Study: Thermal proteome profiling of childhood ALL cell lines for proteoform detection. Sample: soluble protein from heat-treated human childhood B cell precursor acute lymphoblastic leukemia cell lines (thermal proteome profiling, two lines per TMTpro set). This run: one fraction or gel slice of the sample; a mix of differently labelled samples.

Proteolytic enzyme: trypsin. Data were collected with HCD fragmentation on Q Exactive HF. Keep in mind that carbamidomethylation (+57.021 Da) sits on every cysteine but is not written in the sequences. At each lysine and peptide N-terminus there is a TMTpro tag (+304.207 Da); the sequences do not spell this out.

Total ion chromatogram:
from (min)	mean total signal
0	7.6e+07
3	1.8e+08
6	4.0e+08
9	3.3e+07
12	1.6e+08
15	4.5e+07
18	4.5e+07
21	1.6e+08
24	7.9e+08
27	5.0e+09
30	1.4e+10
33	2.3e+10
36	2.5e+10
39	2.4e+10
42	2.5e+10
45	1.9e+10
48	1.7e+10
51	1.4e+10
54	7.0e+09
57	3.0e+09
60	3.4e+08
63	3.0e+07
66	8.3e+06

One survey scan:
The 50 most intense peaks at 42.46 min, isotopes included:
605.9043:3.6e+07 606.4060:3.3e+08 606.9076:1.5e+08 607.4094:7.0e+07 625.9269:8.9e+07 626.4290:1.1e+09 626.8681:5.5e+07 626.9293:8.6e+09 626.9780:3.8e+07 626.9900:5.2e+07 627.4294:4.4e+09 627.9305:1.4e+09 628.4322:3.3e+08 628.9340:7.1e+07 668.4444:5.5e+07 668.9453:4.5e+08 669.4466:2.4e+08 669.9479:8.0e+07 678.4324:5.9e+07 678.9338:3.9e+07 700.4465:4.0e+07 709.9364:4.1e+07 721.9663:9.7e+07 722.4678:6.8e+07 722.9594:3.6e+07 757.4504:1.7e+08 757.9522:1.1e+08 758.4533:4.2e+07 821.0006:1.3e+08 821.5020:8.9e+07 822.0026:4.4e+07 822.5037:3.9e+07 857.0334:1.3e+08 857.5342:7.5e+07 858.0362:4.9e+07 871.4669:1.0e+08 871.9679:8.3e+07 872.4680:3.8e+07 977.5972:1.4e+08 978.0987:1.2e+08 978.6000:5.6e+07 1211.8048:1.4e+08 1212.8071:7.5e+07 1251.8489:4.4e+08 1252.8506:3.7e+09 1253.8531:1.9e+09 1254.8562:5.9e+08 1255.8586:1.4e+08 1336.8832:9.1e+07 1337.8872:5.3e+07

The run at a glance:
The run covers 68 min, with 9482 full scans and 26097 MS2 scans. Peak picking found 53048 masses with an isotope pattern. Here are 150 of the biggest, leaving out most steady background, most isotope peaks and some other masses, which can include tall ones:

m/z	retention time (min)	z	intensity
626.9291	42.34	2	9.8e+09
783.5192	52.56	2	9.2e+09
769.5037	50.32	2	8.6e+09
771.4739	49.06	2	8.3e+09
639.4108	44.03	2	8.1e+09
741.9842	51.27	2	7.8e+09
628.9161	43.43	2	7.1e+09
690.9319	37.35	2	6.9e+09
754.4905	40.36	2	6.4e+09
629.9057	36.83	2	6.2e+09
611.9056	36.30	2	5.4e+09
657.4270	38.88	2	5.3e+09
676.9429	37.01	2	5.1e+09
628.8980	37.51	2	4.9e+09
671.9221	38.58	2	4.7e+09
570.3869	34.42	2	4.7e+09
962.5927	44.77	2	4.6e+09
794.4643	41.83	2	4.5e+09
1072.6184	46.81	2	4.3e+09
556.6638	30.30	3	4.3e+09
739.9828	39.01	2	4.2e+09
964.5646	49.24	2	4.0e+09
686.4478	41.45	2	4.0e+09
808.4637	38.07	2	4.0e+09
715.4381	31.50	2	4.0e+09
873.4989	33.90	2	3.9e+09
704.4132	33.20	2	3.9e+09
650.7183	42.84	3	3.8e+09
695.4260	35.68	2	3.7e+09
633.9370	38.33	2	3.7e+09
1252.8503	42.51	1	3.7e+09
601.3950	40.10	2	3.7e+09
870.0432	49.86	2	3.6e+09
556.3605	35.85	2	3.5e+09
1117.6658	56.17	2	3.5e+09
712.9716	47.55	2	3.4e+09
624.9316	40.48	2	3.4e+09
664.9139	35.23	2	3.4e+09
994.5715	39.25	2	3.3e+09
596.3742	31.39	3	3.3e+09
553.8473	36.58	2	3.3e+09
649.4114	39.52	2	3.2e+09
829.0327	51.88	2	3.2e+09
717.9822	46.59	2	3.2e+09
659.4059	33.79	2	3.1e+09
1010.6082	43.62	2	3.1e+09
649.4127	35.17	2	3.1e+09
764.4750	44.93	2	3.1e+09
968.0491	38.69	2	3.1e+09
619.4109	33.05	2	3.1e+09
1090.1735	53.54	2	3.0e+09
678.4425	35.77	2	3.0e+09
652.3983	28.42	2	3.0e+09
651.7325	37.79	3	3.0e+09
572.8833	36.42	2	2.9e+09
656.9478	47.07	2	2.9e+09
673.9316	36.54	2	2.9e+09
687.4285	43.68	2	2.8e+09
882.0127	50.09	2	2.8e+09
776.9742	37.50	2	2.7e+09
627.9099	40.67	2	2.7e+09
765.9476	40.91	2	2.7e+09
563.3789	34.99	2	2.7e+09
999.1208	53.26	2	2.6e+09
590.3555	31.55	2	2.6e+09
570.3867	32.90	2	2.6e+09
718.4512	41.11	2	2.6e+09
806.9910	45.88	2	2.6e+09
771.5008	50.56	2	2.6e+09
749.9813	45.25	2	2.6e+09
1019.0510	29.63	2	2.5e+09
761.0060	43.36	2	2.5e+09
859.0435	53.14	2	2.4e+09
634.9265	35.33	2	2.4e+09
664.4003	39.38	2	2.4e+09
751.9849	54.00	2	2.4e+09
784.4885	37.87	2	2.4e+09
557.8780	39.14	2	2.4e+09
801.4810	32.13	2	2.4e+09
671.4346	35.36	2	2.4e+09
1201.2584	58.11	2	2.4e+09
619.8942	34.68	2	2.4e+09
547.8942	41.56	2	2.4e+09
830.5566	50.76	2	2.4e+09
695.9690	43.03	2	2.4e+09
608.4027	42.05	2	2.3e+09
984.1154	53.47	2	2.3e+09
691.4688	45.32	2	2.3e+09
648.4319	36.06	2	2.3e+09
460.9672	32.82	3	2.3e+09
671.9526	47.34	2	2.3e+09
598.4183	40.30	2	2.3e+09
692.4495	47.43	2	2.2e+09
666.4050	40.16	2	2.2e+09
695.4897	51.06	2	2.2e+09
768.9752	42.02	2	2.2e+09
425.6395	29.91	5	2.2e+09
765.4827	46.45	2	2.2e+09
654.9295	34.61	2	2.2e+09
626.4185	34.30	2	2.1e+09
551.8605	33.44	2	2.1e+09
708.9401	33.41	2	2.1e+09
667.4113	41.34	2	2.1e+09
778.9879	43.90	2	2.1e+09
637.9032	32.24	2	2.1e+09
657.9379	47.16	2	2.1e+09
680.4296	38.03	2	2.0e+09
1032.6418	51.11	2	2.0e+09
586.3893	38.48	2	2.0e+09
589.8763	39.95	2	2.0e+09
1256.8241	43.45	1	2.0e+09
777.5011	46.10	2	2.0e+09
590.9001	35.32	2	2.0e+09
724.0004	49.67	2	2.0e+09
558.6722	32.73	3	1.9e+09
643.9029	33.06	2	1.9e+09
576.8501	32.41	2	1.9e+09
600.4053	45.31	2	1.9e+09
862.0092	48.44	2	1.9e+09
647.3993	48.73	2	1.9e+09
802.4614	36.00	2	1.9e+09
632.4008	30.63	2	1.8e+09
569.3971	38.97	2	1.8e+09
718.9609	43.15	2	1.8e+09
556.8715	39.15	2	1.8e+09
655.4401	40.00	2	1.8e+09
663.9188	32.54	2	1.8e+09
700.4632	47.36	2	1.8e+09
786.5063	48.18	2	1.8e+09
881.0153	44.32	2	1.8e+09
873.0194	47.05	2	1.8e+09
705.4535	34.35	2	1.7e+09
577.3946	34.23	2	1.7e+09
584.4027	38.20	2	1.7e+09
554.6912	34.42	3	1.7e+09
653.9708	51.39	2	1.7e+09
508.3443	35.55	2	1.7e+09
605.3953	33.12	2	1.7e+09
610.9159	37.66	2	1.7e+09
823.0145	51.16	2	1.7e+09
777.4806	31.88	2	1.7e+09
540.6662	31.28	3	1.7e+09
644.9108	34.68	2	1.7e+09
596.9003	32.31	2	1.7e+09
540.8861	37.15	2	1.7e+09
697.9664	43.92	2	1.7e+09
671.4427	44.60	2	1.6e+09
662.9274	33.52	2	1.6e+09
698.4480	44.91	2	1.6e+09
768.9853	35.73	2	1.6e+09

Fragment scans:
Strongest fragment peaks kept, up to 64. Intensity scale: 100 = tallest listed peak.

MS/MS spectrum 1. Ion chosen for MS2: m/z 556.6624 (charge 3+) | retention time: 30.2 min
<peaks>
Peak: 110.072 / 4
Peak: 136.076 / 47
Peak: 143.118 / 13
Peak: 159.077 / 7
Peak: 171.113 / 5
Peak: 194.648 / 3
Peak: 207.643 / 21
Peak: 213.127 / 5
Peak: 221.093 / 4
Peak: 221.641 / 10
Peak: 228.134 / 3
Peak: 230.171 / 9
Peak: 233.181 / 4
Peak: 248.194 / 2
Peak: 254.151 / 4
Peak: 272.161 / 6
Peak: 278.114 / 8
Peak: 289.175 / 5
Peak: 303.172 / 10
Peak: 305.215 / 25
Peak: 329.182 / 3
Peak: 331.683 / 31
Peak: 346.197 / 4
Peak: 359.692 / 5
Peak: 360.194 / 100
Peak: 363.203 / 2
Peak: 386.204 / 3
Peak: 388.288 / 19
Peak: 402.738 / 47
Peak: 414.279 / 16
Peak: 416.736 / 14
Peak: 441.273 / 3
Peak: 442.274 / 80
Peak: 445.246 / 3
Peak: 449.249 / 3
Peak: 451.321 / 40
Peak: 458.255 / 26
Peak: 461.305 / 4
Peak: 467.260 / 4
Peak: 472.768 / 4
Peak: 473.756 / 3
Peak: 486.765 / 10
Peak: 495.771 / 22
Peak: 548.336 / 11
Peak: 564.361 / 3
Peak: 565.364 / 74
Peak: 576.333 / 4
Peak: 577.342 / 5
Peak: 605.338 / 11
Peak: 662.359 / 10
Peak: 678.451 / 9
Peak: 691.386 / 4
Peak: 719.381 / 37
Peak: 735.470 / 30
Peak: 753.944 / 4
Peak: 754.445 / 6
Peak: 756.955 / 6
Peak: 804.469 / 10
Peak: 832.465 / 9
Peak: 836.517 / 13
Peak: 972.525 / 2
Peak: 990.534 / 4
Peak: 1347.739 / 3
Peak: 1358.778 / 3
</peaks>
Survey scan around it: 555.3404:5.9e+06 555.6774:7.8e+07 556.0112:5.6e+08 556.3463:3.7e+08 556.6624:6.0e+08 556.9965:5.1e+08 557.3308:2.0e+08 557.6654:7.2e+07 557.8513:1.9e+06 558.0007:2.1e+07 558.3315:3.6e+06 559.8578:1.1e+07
Hits:
#1 HYGGLTGLNK [0.99]
Ion assignments: {"y1": 451.321, "y2": 565.364, "y3": 678.451, "y4": 735.470, "y5": 836.517, "b1": 442.274, "b1(2+)": 221.641, "b2": 605.338, "b2(2+)": 303.172, "b3": 662.359, "b3(2+)": 331.683, "b4": 719.381, "b4(2+)": 360.194, "b5": 832.465, "b5(2+)": 416.736, "b6(2+)": 467.260, "b7": 990.534, "b7(2+)": 495.771, "y2-17": 548.336, "b6-18(2+)": 458.255, "b7-18": 972.525, "b7-18(2+)": 486.765, "a1": 414.279, "a2": 577.342, "a4": 691.386, "a5": 804.469, "int(GL-28)": 143.118, "int(TG)": 159.077, "int(GL)": 171.113, "int(YG)": 221.093, "int(LN)": 228.134, "int(GLT-18)": 254.151, "int(GLT)": 272.161, "int(YGG)": 278.114, "int(GGLT)": 329.182, "int(TGLN)": 386.204, "imm H": 110.072, "imm Y": 136.076, "tag ion": 305.215}

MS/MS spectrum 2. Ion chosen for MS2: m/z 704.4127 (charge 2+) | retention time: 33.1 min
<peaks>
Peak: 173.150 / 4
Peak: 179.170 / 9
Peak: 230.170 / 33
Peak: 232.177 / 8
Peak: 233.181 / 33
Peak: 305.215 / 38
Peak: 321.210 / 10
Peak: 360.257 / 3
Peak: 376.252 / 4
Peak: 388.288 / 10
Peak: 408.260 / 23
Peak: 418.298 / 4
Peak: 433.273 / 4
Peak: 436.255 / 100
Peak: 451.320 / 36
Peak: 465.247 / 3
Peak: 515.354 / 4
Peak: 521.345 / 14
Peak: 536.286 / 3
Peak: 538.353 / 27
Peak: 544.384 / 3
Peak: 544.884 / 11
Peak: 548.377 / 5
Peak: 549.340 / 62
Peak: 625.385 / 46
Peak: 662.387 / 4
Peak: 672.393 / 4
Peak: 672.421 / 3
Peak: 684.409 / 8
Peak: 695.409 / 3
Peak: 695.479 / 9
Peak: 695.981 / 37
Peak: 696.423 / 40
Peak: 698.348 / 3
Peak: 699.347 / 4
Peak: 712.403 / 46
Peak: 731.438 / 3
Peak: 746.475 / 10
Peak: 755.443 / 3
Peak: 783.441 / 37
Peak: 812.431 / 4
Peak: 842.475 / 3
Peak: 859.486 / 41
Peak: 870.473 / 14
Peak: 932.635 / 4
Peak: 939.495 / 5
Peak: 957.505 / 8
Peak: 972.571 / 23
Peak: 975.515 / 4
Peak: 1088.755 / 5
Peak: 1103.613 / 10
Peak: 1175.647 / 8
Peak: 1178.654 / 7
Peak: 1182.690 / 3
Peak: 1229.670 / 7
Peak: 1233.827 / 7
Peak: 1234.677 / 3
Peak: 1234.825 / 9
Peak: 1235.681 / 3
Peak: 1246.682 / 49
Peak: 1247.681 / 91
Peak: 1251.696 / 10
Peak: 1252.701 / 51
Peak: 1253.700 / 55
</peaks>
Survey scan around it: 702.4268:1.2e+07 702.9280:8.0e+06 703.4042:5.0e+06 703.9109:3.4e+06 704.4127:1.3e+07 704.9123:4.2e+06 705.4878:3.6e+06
Hits:
#1 MIYASSK [0.99]
Ion assignments: {"y1": 451.320, "y2": 538.353, "y3": 625.385, "y4": 696.423, "y5": 859.486, "y6": 972.571, "b1": 436.255, "b2": 549.340, "b3": 712.403, "b4": 783.441, "b5": 870.473, "b6": 957.505, "b6-18": 939.495, "a1": 408.260, "a2": 521.345, "a3": 684.409, "a4": 755.443, "a5": 842.475, "precursor-18(2+)": 695.409, "tag ion": 305.215}

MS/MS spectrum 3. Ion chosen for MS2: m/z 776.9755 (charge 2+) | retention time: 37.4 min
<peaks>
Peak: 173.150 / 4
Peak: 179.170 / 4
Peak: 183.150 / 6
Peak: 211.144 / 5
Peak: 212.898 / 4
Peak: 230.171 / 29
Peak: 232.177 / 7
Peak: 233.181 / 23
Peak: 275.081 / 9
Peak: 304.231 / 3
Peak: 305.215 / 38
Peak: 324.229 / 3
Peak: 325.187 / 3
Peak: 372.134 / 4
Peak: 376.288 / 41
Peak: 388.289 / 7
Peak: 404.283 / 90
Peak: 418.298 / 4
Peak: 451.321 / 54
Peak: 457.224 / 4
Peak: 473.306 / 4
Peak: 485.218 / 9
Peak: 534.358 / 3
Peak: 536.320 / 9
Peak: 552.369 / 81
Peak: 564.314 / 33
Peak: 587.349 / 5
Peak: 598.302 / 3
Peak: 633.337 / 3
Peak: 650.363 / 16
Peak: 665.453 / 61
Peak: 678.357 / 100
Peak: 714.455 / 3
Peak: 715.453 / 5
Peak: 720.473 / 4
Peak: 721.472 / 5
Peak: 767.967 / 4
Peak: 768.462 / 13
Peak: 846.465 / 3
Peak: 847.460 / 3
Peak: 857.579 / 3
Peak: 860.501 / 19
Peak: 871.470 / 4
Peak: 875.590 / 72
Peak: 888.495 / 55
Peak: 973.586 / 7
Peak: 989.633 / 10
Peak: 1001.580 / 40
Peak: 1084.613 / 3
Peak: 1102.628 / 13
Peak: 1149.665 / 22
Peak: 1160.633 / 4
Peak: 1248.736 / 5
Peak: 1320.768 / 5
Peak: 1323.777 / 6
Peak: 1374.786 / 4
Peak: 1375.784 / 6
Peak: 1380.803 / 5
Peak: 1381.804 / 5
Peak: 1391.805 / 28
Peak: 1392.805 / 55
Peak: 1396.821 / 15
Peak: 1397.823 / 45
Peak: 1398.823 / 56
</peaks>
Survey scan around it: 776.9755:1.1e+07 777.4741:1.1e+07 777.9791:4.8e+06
Hits:
#1 VCNPIITK [0.98]
Ion assignments: {"y1": 451.321, "y2": 552.369, "y3": 665.453, "y5": 875.590, "y6": 989.633, "y7": 1149.665, "b1": 404.283, "b2": 564.314, "b3": 678.357, "b5": 888.495, "b6": 1001.580, "b7": 1102.628, "y2-18": 534.358, "y5-18": 857.579, "b5-17": 871.470, "b7-18": 1084.613, "a1": 376.288, "a2": 536.320, "a3": 650.363, "a5": 860.501, "a6": 973.586, "precursor-18(2+)": 767.967, "precursor-17(2+)": 768.462, "int(PI-28)": 183.150, "int(PI)": 211.144, "int(CN)": 275.081, "int(PII)": 324.229, "int(NPI)": 325.187, "int(CNP)": 372.134, "int(CNPI)": 485.218, "tag ion": 305.215}

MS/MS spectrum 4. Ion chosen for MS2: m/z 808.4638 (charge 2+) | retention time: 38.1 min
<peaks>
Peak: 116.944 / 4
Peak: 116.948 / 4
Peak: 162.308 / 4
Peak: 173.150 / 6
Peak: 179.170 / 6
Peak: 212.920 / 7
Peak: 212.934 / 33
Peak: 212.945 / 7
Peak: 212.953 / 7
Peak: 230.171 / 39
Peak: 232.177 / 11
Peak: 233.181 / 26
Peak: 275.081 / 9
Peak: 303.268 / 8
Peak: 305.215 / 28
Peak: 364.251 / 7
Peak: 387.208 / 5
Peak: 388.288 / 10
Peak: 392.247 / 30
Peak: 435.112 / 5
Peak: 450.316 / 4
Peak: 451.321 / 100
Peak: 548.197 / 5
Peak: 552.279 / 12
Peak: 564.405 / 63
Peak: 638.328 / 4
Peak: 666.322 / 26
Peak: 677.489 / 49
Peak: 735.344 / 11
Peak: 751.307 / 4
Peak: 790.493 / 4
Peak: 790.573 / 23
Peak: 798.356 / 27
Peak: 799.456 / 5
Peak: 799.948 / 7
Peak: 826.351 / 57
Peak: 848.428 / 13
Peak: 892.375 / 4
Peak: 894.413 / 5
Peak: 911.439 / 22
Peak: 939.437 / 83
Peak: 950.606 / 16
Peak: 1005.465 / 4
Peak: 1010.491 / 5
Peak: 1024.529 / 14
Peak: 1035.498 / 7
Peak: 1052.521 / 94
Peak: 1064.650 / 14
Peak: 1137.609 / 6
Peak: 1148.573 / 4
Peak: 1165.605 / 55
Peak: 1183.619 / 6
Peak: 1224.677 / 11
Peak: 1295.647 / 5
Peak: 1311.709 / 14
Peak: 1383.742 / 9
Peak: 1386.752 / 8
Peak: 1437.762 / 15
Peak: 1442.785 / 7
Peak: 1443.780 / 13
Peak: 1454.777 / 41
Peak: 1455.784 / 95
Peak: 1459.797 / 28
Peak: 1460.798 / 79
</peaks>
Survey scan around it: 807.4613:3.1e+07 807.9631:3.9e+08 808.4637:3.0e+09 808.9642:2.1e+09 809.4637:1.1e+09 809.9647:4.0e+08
Hits:
#1 SCNCLLLK [0.99]
Ion assignments: {"y1": 451.321, "y2": 564.405, "y3": 677.489, "y4": 790.573, "y5": 950.606, "y6": 1064.650, "y7": 1224.677, "b1": 392.247, "b2": 552.279, "b3": 666.322, "b4": 826.351, "b5": 939.437, "b6": 1052.521, "b7": 1165.605, "b6-17": 1035.498, "b7-17": 1148.573, "a1": 364.251, "a3": 638.328, "a4": 798.356, "a5": 911.439, "a6": 1024.529, "a7": 1137.609, "precursor-18(2+)": 799.456, "precursor-17(2+)": 799.948, "int(CN)": 275.081, "int(CLL)": 387.208, "int(CNC)": 435.112, "int(CNCL)": 548.197, "tag ion": 305.215}

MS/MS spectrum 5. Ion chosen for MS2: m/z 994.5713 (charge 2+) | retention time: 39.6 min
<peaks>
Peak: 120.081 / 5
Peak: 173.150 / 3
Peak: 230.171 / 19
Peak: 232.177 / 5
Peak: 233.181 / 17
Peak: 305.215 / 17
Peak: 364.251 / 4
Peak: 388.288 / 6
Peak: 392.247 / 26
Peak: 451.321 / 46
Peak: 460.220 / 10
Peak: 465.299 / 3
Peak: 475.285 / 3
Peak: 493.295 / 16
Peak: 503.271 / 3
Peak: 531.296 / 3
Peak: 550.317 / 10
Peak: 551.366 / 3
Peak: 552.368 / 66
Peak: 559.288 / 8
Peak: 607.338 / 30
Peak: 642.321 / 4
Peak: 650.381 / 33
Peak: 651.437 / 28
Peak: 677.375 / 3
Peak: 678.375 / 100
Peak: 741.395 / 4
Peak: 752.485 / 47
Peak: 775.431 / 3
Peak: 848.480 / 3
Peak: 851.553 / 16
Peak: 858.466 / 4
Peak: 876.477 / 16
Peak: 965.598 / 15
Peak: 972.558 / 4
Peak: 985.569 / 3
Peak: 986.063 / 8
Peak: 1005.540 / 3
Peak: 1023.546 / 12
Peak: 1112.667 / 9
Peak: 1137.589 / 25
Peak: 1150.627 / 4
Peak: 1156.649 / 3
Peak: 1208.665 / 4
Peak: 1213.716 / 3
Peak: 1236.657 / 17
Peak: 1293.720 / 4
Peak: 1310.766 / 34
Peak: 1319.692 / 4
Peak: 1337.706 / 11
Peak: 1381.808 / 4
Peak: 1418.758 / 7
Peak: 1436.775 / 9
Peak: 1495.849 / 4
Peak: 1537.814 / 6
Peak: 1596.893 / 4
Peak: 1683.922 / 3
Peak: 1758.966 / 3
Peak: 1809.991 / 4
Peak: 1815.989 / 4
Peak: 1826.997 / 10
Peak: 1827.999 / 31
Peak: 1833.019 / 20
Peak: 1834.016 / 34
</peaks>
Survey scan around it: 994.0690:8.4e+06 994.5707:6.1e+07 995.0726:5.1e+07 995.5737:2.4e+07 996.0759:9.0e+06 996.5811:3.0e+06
Hits:
#1 STGGAPTFNVTVTK [0.99]
Ion assignments: {"y1": 451.321, "y2": 552.368, "y3": 651.437, "y4": 752.485, "y5": 851.553, "y6": 965.598, "y7": 1112.667, "y8": 1213.716, "y9": 1310.766, "y10": 1381.808, "y12": 1495.849, "y13": 1596.893, "b1": 392.247, "b2": 493.295, "b3": 550.317, "b4": 607.338, "b5": 678.375, "b6": 775.431, "b7": 876.477, "b8": 1023.546, "b9": 1137.589, "b10": 1236.657, "b11": 1337.706, "b12": 1436.775, "b13": 1537.814, "b2-18": 475.285, "b7-18": 858.466, "b8-18": 1005.540, "b11-18": 1319.692, "b12-18": 1418.758, "a1": 364.251, "a2": 465.299, "a5": 650.381, "a7": 848.480, "a10": 1208.665, "precursor-18(2+)": 985.569, "precursor-17(2+)": 986.063, "int(PTFN)": 460.220, "int(PTFNV)": 559.288, "imm F": 120.081, "tag ion": 305.215}

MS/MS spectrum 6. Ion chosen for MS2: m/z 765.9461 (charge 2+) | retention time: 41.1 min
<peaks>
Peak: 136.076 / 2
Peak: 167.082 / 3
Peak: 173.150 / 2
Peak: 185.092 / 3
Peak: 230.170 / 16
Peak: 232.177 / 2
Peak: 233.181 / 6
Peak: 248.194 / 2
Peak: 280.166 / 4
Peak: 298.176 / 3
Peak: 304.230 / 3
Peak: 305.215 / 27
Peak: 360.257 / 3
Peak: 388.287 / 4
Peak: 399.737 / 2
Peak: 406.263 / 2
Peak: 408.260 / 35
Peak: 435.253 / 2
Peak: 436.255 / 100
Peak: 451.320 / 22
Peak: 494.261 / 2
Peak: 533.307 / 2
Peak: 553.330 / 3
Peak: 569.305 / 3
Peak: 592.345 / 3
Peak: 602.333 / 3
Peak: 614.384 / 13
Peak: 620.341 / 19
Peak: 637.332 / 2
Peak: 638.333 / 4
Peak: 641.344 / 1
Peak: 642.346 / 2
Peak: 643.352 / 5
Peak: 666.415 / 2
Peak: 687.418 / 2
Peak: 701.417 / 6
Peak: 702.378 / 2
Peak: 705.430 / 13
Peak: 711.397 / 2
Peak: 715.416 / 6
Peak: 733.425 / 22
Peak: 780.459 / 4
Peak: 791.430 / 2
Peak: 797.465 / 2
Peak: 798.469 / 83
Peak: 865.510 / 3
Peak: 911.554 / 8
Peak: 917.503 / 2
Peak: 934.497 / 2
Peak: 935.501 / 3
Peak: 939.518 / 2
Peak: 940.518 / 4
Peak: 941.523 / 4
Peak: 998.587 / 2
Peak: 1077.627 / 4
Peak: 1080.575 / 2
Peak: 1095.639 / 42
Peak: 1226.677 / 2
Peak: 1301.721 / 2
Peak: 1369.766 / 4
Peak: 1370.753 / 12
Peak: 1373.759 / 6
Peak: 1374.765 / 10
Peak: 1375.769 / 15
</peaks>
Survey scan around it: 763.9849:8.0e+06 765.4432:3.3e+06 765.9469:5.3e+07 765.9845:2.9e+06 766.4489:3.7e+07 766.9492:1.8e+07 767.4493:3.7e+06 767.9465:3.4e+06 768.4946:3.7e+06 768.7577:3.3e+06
Hits:
#1 MPSLPSYK [0.99]
Ion assignments: {"y1": 451.320, "y2": 614.384, "y3": 701.417, "y4": 798.469, "y4(2+)": 399.737, "y5": 911.554, "y6": 998.587, "y7": 1095.639, "b1": 436.255, "b2": 533.307, "b3": 620.341, "b4": 733.425, "b6": 917.503, "b7": 1080.575, "y4-18": 780.459, "y7-18": 1077.627, "b3-18": 602.333, "b4-18": 715.416, "a1": 408.260, "a3": 592.345, "a4": 705.430, "int(PS-18)": 167.082, "int(PS)": 185.092, "int(PSL-18)": 280.166, "int(PSL)": 298.176, "imm Y": 136.076, "tag ion": 305.215}

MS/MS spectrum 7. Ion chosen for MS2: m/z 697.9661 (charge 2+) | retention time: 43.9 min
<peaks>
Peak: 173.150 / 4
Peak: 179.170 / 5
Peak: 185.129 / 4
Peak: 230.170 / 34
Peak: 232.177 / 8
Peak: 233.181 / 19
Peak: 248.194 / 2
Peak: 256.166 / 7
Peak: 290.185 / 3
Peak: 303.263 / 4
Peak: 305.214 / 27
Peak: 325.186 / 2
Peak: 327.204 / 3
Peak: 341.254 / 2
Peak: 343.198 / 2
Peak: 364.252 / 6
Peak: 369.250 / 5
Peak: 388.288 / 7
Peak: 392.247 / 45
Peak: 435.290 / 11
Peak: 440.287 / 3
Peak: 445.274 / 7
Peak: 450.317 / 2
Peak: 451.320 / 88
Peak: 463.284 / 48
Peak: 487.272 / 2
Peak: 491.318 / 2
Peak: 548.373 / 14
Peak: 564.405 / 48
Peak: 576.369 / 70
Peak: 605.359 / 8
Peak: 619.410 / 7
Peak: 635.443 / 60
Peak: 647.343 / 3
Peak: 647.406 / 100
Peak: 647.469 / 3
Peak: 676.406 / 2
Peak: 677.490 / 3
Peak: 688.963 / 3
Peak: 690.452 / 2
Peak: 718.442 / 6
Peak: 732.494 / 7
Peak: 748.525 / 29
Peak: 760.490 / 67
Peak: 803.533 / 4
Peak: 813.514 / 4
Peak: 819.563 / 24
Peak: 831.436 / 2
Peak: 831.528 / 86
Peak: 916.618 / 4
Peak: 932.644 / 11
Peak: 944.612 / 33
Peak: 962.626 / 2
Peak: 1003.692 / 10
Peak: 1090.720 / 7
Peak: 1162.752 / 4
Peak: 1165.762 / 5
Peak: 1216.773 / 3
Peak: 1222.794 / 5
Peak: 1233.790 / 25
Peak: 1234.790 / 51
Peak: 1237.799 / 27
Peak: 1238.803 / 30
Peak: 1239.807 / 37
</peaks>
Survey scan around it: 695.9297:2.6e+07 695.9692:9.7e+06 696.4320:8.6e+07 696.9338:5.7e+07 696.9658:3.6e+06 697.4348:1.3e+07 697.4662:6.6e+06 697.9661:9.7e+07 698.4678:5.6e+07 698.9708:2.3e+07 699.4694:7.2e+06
Hits:
#1 SALALAIK [0.99]
Ion assignments: {"y1": 451.320, "y2": 564.405, "y3": 635.443, "y4": 748.525, "y5": 819.563, "y6": 932.644, "y7": 1003.692, "b1": 392.247, "b2": 463.284, "b3": 576.369, "b4": 647.406, "b5": 760.490, "b6": 831.528, "b7": 944.612, "b2-18": 445.274, "b6-18": 813.514, "a1": 364.252, "a2": 435.290, "a3": 548.373, "a4": 619.410, "a5": 732.494, "a6": 803.533, "a7": 916.618, "precursor-18(2+)": 688.963, "int(AL)": 185.129, "int(ALA)": 256.166, "int(ALAL)": 369.250, "tag ion": 305.214}

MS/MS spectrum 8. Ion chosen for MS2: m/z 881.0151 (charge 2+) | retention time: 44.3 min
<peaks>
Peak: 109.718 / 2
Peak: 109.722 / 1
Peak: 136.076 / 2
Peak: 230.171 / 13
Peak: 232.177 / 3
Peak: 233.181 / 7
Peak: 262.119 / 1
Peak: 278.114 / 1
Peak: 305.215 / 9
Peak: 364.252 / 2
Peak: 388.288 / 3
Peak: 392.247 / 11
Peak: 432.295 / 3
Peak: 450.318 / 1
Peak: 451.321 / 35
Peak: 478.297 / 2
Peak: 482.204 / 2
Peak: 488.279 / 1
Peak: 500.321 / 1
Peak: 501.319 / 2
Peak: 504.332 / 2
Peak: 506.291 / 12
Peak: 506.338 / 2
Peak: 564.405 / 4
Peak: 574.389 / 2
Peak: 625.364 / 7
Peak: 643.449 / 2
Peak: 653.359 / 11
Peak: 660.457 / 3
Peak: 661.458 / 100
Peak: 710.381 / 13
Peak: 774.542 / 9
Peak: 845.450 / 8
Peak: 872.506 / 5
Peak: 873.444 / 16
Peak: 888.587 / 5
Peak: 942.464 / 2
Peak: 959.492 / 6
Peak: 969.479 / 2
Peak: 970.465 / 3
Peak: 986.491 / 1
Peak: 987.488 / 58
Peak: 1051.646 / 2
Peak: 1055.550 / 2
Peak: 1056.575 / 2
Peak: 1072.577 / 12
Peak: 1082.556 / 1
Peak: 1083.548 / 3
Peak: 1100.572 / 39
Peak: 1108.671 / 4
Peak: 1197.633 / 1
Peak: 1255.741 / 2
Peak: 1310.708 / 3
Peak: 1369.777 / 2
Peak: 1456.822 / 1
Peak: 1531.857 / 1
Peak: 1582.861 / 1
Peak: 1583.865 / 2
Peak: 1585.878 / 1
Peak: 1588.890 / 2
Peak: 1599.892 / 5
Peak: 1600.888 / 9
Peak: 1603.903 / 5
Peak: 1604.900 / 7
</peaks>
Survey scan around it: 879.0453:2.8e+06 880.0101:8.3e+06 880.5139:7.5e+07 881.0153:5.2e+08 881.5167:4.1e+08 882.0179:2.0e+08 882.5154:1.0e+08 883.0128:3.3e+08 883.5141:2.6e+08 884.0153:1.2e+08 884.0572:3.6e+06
Hits:
#1 SNFGYNIPLK [0.99]
Ion assignments: {"y1": 451.321, "y2": 564.405, "y3": 661.458, "y4": 774.542, "y5": 888.587, "y6": 1051.646, "y7": 1108.671, "y8": 1255.741, "y9": 1369.777, "b1": 392.247, "b2": 506.291, "b3": 653.359, "b4": 710.381, "b5": 873.444, "b6": 987.488, "b7": 1100.572, "b8": 1197.633, "b9": 1310.708, "y3-18": 643.449, "b2-18": 488.279, "b6-18": 969.479, "b6-17": 970.465, "b7-18": 1082.556, "b7-17": 1083.548, "a1": 364.252, "a2": 478.297, "a3": 625.364, "a5": 845.450, "a6": 959.492, "a7": 1072.577, "precursor-17(2+)": 872.506, "int(NF)": 262.119, "int(YN)": 278.114, "int(NFGY)": 482.204, "imm Y": 136.076, "tag ion": 305.215}

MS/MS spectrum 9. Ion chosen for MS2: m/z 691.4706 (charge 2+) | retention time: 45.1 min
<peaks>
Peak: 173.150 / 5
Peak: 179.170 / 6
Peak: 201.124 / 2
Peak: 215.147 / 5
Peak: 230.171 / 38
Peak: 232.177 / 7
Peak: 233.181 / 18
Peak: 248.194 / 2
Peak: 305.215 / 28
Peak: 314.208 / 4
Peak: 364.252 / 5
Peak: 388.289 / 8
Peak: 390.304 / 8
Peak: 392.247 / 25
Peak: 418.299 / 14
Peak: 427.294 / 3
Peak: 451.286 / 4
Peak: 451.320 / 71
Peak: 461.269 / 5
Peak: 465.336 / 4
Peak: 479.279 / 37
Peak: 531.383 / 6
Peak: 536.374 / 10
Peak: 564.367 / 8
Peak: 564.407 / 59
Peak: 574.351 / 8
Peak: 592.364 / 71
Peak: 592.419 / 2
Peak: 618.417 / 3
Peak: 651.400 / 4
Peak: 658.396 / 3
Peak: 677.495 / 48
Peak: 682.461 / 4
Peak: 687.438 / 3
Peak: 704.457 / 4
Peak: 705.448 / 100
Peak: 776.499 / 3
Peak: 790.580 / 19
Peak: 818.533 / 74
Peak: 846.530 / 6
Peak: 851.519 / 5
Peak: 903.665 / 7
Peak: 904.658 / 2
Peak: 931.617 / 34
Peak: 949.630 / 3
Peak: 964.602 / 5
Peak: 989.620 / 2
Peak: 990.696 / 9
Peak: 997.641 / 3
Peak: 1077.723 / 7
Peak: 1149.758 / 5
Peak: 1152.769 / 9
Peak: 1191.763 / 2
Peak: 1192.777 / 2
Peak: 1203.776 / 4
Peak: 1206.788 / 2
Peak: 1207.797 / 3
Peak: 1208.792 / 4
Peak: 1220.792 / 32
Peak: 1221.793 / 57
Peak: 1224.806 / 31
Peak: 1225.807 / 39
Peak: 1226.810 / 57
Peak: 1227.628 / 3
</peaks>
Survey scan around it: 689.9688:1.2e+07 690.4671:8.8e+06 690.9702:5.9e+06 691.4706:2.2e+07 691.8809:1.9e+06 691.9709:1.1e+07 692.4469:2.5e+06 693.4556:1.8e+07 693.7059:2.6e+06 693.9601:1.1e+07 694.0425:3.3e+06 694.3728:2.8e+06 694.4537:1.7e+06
Hits:
#1 SSILIIK [0.45]
#2 SSLIIIK [0.45]
#3 SSLIILK [0.05]
The sequence fits with Ile and with Leu.
Ion assignments under the best match: {"y1": 451.320, "y2": 564.407, "y3": 677.495, "y4": 790.580, "y5": 903.665, "y6": 990.696, "b1": 392.247, "b2": 479.279, "b3": 592.364, "b4": 705.448, "b5": 818.533, "b6": 931.617, "b2-18": 461.269, "b3-18": 574.351, "b4-18": 687.438, "a1": 364.252, "a2": 451.286, "a3": 564.367, "precursor-18(2+)": 682.461, "int(SI)": 201.124, "int(SIL)": 314.208, "int(SILI)": 427.294, "tag ion": 305.215}

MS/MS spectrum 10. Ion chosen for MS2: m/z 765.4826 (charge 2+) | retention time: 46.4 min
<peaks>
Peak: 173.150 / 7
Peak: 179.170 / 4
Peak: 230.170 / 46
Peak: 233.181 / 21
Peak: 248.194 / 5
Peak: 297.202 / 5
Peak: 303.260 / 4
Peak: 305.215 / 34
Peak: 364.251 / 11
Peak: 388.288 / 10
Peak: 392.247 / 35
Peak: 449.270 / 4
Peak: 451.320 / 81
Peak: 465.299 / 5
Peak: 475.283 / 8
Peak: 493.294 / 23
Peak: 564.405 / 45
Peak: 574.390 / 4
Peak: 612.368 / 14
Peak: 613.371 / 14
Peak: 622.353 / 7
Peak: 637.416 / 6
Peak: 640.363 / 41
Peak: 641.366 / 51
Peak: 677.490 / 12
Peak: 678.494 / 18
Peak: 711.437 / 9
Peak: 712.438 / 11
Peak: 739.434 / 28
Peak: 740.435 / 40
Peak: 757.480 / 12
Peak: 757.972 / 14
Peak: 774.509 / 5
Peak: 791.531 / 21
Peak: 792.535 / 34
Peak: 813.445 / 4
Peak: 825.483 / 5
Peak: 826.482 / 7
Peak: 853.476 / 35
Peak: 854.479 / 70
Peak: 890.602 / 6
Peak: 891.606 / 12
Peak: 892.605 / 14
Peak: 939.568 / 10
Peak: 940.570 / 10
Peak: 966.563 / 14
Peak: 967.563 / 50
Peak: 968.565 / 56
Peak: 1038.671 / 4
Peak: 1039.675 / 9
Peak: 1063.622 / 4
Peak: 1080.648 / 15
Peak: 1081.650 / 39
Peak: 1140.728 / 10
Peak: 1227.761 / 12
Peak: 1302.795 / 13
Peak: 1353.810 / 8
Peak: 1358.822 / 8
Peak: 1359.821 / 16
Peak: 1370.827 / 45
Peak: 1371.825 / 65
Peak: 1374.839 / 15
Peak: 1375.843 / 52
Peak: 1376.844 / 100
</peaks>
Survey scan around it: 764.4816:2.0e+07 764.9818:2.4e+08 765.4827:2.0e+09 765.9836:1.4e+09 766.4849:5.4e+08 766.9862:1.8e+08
Hits:
#1 STFVNILK [0.99]
Ion assignments: {"y1": 451.320, "y2": 564.405, "y3": 677.490, "y4": 791.531, "y5": 890.602, "b1": 392.247, "b2": 493.294, "b3": 640.363, "b4": 739.434, "b5": 853.476, "b6": 966.563, "y4-17": 774.509, "b2-18": 475.283, "b3-18": 622.353, "a1": 364.251, "a2": 465.299, "a3": 612.368, "a4": 711.437, "a5": 825.483, "tag ion": 305.215}

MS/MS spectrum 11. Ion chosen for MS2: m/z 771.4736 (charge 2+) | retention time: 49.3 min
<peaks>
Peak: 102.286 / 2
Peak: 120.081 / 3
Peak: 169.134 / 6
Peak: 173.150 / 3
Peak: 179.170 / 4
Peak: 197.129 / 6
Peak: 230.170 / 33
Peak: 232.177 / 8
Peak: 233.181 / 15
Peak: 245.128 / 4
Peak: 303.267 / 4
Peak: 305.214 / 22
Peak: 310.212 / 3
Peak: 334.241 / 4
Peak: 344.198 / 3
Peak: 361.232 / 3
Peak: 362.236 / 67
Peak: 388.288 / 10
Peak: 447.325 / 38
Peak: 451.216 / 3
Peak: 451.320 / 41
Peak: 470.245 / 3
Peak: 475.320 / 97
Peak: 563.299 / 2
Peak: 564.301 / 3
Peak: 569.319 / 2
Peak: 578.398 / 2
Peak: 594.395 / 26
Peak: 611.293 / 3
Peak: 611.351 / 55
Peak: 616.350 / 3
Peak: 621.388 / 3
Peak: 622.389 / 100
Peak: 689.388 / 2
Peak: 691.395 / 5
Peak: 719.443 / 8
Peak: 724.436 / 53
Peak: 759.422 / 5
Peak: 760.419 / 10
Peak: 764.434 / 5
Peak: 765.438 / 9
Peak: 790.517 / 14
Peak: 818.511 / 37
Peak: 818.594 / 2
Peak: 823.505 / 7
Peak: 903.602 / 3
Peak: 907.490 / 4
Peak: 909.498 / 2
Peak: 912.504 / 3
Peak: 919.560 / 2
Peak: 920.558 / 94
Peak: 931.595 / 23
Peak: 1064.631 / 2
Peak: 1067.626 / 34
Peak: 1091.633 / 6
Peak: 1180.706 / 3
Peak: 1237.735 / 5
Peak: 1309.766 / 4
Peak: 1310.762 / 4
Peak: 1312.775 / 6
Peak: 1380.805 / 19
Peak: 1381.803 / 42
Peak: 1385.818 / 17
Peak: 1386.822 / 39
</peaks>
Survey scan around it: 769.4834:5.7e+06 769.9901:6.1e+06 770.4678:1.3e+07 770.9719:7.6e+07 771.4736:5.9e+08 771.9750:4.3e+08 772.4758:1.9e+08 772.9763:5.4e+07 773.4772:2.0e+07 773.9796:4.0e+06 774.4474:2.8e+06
Hits:
#1 GIFPVLCK [0.99]
Ion assignments: {"y1": 451.320, "y2": 611.351, "y3": 724.436, "y4": 823.505, "y5": 920.558, "y6": 1067.626, "y7": 1180.706, "b1": 362.236, "b2": 475.320, "b3": 622.389, "b4": 719.443, "b5": 818.511, "b6": 931.595, "b7": 1091.633, "a1": 334.241, "a2": 447.325, "a3": 594.395, "a5": 790.517, "a6": 903.602, "int(PV-28)": 169.134, "int(PV)": 197.129, "int(FP)": 245.128, "int(PVL)": 310.212, "int(FPV)": 344.198, "int(PVLC)": 470.245, "imm F": 120.081, "tag ion": 305.214}

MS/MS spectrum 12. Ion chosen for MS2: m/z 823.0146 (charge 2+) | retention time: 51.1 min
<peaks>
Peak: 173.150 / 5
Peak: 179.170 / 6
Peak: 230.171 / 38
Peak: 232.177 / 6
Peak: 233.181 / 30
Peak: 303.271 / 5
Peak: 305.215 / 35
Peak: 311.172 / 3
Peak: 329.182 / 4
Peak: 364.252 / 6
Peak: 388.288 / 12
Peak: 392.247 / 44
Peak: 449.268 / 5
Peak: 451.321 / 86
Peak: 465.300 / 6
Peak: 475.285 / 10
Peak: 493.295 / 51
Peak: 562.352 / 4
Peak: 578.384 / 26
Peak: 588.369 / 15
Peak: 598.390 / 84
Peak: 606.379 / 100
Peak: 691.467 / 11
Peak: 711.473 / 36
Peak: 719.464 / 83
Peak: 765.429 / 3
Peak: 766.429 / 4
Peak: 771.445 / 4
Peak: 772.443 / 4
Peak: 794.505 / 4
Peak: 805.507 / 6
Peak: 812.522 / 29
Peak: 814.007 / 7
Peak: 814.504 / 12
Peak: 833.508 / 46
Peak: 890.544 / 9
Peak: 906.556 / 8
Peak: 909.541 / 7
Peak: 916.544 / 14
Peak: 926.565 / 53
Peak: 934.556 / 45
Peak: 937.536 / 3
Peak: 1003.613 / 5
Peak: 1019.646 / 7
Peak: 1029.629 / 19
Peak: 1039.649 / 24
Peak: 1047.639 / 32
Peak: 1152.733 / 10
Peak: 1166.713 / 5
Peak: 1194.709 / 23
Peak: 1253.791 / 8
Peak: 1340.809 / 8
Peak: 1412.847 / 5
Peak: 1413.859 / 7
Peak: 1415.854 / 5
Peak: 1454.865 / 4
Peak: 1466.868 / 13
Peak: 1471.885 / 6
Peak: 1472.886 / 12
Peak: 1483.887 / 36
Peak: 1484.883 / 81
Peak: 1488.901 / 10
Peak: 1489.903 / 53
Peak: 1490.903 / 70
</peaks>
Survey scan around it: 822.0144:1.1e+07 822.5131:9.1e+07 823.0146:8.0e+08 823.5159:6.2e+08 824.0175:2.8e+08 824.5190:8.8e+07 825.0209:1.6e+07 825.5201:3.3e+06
Hits:
#1 STLINTLFK [0.99]
Ion assignments: {"y1": 451.321, "y2": 598.390, "y3": 711.473, "y4": 812.522, "y5": 926.565, "y6": 1039.649, "y7": 1152.733, "y8": 1253.791, "b1": 392.247, "b2": 493.295, "b3": 606.379, "b4": 719.464, "b5": 833.508, "b6": 934.556, "b7": 1047.639, "b8": 1194.709, "y4-18": 794.505, "y5-17": 909.541, "b2-18": 475.285, "b3-18": 588.369, "b6-18": 916.544, "b7-18": 1029.629, "a1": 364.252, "a2": 465.300, "a3": 578.384, "a4": 691.467, "a5": 805.507, "a6": 906.556, "a7": 1019.646, "a8": 1166.713, "precursor-18(2+)": 814.007, "precursor-17(2+)": 814.504, "int(INT-18)": 311.172, "int(INT)": 329.182, "tag ion": 305.215}

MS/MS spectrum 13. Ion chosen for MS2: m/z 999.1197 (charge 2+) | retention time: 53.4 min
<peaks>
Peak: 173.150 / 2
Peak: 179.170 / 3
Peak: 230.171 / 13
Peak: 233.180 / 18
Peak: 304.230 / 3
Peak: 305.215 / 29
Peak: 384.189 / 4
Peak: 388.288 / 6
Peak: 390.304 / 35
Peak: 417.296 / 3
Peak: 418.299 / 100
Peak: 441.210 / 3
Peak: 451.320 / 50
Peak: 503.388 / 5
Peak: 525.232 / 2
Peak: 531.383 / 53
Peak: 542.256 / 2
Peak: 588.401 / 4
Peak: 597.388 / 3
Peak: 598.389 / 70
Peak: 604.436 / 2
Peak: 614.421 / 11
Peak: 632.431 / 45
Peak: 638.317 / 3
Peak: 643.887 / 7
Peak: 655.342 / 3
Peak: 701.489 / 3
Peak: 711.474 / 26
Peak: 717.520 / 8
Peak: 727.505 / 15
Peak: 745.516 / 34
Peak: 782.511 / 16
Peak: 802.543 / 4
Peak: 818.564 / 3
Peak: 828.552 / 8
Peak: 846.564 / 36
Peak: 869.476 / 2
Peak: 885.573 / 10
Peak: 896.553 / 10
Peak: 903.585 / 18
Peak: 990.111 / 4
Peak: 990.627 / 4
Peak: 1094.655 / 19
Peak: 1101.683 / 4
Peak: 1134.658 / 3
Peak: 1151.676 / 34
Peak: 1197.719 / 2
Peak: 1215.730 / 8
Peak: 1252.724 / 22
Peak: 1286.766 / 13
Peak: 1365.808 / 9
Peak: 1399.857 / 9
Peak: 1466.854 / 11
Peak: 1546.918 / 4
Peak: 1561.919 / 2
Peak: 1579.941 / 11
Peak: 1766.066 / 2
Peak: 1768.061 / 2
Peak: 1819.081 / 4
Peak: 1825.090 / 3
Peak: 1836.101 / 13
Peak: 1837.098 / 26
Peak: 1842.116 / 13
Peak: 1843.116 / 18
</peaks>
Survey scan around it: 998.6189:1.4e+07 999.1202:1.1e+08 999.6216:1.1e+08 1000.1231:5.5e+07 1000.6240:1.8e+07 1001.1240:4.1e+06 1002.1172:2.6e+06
Hits:
#1 IITLTGPTNAIFK [0.99]
Ion assignments: {"y1": 451.320, "y2": 598.389, "y3": 711.474, "y4": 782.511, "y5": 896.553, "y7": 1094.655, "y8": 1151.676, "y9": 1252.724, "y10": 1365.808, "y11": 1466.854, "y12": 1579.941, "b1": 418.299, "b2": 531.383, "b3": 632.431, "b4": 745.516, "b5": 846.564, "b6": 903.585, "b8": 1101.683, "b9": 1215.730, "b10": 1286.766, "b11": 1399.857, "b12": 1546.918, "y8-17": 1134.658, "y12-18": 1561.919, "b3-18": 614.421, "b4-18": 727.505, "b5-18": 828.552, "b6-18": 885.573, "b9-18": 1197.719, "a1": 390.304, "a2": 503.388, "a3": 604.436, "a4": 717.520, "a5": 818.564, "precursor-18(2+)": 990.111, "int(PTNA)": 384.189, "tag ion": 305.215}

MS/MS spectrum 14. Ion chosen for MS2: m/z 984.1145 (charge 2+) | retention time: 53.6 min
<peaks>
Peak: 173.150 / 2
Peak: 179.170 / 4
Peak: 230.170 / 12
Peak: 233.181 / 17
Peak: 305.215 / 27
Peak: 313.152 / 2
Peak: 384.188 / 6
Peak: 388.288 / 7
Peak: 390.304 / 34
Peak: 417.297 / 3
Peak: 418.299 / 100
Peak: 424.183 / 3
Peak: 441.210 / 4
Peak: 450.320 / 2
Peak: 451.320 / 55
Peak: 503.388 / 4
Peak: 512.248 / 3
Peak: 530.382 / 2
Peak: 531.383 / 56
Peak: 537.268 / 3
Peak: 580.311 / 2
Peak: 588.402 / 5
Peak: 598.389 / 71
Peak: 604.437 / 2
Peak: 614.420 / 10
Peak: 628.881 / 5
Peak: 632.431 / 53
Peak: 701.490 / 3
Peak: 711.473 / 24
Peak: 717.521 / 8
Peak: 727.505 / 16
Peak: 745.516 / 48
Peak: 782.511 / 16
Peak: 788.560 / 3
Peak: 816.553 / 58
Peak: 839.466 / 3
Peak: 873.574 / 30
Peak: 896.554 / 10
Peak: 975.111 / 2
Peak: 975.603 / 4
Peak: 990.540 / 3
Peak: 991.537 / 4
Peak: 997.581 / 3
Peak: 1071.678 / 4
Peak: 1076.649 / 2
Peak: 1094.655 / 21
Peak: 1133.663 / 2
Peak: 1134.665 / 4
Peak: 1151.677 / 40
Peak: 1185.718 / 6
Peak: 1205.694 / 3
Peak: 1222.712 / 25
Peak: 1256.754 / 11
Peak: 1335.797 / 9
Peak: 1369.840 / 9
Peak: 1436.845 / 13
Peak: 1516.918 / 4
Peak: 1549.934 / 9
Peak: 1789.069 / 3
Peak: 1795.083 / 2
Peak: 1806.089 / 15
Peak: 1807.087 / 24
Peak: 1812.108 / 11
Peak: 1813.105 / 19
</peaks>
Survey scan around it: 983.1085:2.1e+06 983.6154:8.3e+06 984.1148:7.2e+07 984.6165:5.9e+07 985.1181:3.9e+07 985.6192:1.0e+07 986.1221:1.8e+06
Hits:
#1 IITLAGPTNAIFK [0.99]
Ion assignments: {"y1": 451.320, "y2": 598.389, "y3": 711.473, "y4": 782.511, "y5": 896.554, "y7": 1094.655, "y8": 1151.677, "y9": 1222.712, "y10": 1335.797, "y11": 1436.845, "y12": 1549.934, "b1": 418.299, "b2": 531.383, "b3": 632.431, "b4": 745.516, "b5": 816.553, "b6": 873.574, "b8": 1071.678, "b9": 1185.718, "b10": 1256.754, "b11": 1369.840, "b12": 1516.918, "y7-18": 1076.649, "y8-18": 1133.663, "y9-17": 1205.694, "b3-18": 614.420, "b4-18": 727.505, "a1": 390.304, "a2": 503.388, "a3": 604.437, "a4": 717.521, "a5": 788.560, "precursor-18(2+)": 975.111, "precursor-17(2+)": 975.603, "int(PTN)": 313.152, "int(PTNA)": 384.188, "tag ion": 305.215}

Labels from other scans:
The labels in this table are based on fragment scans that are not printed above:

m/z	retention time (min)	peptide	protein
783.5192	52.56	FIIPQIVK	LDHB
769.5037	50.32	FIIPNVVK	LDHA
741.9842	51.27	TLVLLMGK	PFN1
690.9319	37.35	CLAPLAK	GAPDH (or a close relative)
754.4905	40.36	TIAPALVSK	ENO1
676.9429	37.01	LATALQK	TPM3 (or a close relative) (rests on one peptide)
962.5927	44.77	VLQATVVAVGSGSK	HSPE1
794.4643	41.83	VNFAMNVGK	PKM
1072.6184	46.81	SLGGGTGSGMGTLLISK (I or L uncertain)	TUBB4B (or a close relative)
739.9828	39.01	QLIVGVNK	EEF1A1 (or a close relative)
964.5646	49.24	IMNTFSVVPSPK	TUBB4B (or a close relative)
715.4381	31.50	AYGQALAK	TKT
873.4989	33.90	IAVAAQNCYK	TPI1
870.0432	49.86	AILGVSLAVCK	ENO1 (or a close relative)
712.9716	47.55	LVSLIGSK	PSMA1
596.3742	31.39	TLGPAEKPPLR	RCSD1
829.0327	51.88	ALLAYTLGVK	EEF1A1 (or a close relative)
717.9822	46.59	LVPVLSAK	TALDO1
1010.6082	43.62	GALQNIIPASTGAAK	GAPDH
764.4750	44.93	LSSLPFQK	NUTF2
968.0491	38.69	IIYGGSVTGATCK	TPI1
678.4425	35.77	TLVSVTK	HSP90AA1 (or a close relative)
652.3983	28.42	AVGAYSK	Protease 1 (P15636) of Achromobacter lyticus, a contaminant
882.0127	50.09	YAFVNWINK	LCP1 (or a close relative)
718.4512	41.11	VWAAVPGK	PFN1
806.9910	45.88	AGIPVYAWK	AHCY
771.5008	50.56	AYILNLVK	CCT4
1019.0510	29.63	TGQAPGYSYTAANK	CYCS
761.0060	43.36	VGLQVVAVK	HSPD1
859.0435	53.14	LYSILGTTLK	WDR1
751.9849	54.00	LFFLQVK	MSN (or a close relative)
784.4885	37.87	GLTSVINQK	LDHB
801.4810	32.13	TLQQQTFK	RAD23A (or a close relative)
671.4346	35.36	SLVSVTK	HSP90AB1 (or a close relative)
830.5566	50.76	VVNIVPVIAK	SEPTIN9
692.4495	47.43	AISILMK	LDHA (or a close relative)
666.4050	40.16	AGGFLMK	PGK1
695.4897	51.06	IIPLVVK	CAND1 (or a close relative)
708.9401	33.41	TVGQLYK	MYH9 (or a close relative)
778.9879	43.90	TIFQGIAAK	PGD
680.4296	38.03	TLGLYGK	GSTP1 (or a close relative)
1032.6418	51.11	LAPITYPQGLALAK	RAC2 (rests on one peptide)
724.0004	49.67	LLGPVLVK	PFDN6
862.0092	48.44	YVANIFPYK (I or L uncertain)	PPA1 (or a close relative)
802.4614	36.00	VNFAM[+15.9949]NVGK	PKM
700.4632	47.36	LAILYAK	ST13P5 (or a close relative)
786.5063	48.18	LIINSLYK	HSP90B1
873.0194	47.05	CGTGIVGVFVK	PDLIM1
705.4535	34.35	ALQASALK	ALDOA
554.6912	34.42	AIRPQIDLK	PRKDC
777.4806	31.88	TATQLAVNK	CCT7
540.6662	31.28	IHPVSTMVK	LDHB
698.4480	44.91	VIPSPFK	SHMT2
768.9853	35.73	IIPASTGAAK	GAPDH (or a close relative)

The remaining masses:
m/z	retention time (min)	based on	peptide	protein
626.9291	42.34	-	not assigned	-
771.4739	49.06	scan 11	GIFPVLCK	PKM
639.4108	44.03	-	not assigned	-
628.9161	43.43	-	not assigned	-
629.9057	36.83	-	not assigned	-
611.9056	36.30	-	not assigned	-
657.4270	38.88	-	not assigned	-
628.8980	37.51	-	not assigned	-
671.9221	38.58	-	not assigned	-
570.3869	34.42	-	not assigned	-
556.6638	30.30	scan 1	HYGGLTGLNK	PGAM1 (or a close relative)
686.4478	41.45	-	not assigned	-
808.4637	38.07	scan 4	SCNCLLLK	ENO1
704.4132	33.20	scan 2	MIYASSK	CFL1 (or a close relative)
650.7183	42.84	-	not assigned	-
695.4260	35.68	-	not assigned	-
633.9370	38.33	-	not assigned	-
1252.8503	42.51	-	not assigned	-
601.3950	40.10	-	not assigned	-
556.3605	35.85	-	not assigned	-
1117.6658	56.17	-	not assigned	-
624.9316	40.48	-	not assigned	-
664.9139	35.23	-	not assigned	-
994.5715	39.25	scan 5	STGGAPTFNVTVTK	PFN1
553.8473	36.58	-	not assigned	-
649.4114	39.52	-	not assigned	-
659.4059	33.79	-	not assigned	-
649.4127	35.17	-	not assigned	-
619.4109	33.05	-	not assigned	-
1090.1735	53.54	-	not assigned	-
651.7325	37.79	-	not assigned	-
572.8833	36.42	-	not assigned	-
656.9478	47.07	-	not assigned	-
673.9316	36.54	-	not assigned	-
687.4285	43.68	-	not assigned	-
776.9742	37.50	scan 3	VCNPIITK	HSPA8
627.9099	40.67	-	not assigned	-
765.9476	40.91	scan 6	MPSLPSYK	TKT
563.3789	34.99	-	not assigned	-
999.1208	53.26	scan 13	IITLTGPTNAIFK	PCBP1
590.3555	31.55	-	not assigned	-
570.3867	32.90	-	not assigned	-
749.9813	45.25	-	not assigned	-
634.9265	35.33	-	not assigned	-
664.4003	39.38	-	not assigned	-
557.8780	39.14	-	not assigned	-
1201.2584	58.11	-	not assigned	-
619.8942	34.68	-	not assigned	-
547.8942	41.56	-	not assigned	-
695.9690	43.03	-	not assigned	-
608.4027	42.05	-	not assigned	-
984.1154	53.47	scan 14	IITLAGPTNAIFK	PCBP2
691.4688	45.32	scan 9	SSILIIK (I or L uncertain)	TTN (or a close relative)
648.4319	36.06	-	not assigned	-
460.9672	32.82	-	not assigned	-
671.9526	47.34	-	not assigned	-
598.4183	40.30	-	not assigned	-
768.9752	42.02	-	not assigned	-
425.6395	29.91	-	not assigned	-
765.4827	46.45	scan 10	STFVNILK	DCK
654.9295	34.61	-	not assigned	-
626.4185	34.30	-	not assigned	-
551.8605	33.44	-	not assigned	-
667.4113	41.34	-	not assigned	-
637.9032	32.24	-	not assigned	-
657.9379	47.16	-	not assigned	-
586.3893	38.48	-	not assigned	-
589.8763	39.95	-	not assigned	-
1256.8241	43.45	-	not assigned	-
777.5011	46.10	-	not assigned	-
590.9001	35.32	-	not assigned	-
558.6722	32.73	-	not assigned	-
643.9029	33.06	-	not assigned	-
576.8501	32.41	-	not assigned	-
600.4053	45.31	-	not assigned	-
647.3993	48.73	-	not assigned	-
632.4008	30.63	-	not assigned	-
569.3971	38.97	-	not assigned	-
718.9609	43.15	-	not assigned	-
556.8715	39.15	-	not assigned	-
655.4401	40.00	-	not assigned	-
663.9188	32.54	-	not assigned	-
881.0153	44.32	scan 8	SNFGYNIPLK	PSMA3
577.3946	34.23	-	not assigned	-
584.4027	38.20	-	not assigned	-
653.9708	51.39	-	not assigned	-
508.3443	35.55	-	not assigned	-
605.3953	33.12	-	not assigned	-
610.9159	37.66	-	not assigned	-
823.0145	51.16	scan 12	STLINTLFK	SEPTIN9
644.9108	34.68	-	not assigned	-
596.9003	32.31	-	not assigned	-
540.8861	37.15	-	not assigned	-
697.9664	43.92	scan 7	SALALAIK	PSMA4
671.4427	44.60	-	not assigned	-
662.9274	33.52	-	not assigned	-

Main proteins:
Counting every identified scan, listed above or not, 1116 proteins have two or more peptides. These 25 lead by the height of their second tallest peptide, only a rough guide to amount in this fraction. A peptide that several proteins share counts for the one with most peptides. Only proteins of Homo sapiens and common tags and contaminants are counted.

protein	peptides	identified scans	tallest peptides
Pyruvate kinase PKM (PKM, P14618)	10	24	8.3e+09 4.5e+09 1.4e+09
Tubulin beta-4B chain (TUBB4B, P68371)	21	52	4.3e+09 4.0e+09 8.3e+08
Alpha-enolase (ENO1, P06733)	14	44	6.4e+09 4.0e+09 3.6e+09
Profilin-1 (PFN1, P07737)	13	38	7.8e+09 3.3e+09 2.6e+09
Elongation factor 1-alpha 1 (EEF1A1, P68104) (or a close relative)	14	22	4.2e+09 3.2e+09 2.8e+09
Glyceraldehyde-3-phosphate dehydrogenase (GAPDH, P04406)	15	26	6.9e+09 3.1e+09 1.6e+09
Triosephosphate isomerase (TPI1, P60174)	10	14	3.9e+09 3.1e+09 1.2e+09
Transketolase (TKT, P29401)	11	14	4.0e+09 2.7e+09 5.9e+08
L-lactate dehydrogenase B chain (LDHB, P07195)	9	31	9.2e+09 2.4e+09 1.7e+09
L-lactate dehydrogenase A chain (LDHA, P00338)	18	33	8.6e+09 2.2e+09 1.5e+09
Septin-9 (SEPTIN9, Q9UHD8)	8	11	2.4e+09 1.7e+09 1.6e+09
Actin, cytoplasmic 2 (ACTG1, P63261) (or a close relative)	20	43	1.6e+09 1.5e+09 1.2e+09
Cytochrome c (CYCS, P99999)	4	10	2.5e+09 1.5e+09 7.0e+06
PDZ and LIM domain protein 1 (PDLIM1, O00151)	3	5	1.8e+09 1.5e+09 1.2e+06
Parkinson disease protein 7 (PARK7, Q99497)	2	6	5.6e+09 1.4e+09
T-complex protein 1 subunit delta (CCT4, P50991)	11	15	2.6e+09 1.3e+09 7.7e+08
Fructose-bisphosphate aldolase A (ALDOA, P04075)	10	13	1.7e+09 1.3e+09 4.7e+08
Proteasome subunit alpha type-4 (PSMA4, P25789)	6	6	1.7e+09 1.3e+09 3.4e+07
Elongation factor 2 (EEF2, P13639)	17	31	6.2e+09 1.2e+09 5.7e+08
Thioredoxin (TXN, P10599)	6	10	1.9e+09 1.2e+09 3.3e+08
Proliferating cell nuclear antigen (PCNA, P12004)	4	9	4.1e+09 1.2e+09 2.3e+07
Bifunctional purine biosynthesis protein ATIC (ATIC, P31939)	12	16	1.5e+09 1.1e+09 9.5e+08
S-formylglutathione hydrolase (ESD, P10768)	5	7	1.3e+09 1.1e+09 3.0e+08
Putative protein FAM10A5 (ST13P5, Q8NFI4) (or a close relative)	2	6	1.8e+09 1.1e+09
Glutathione S-transferase P (GSTP1, P09211)	4	5	2.0e+09 1.1e+09 2.0e+08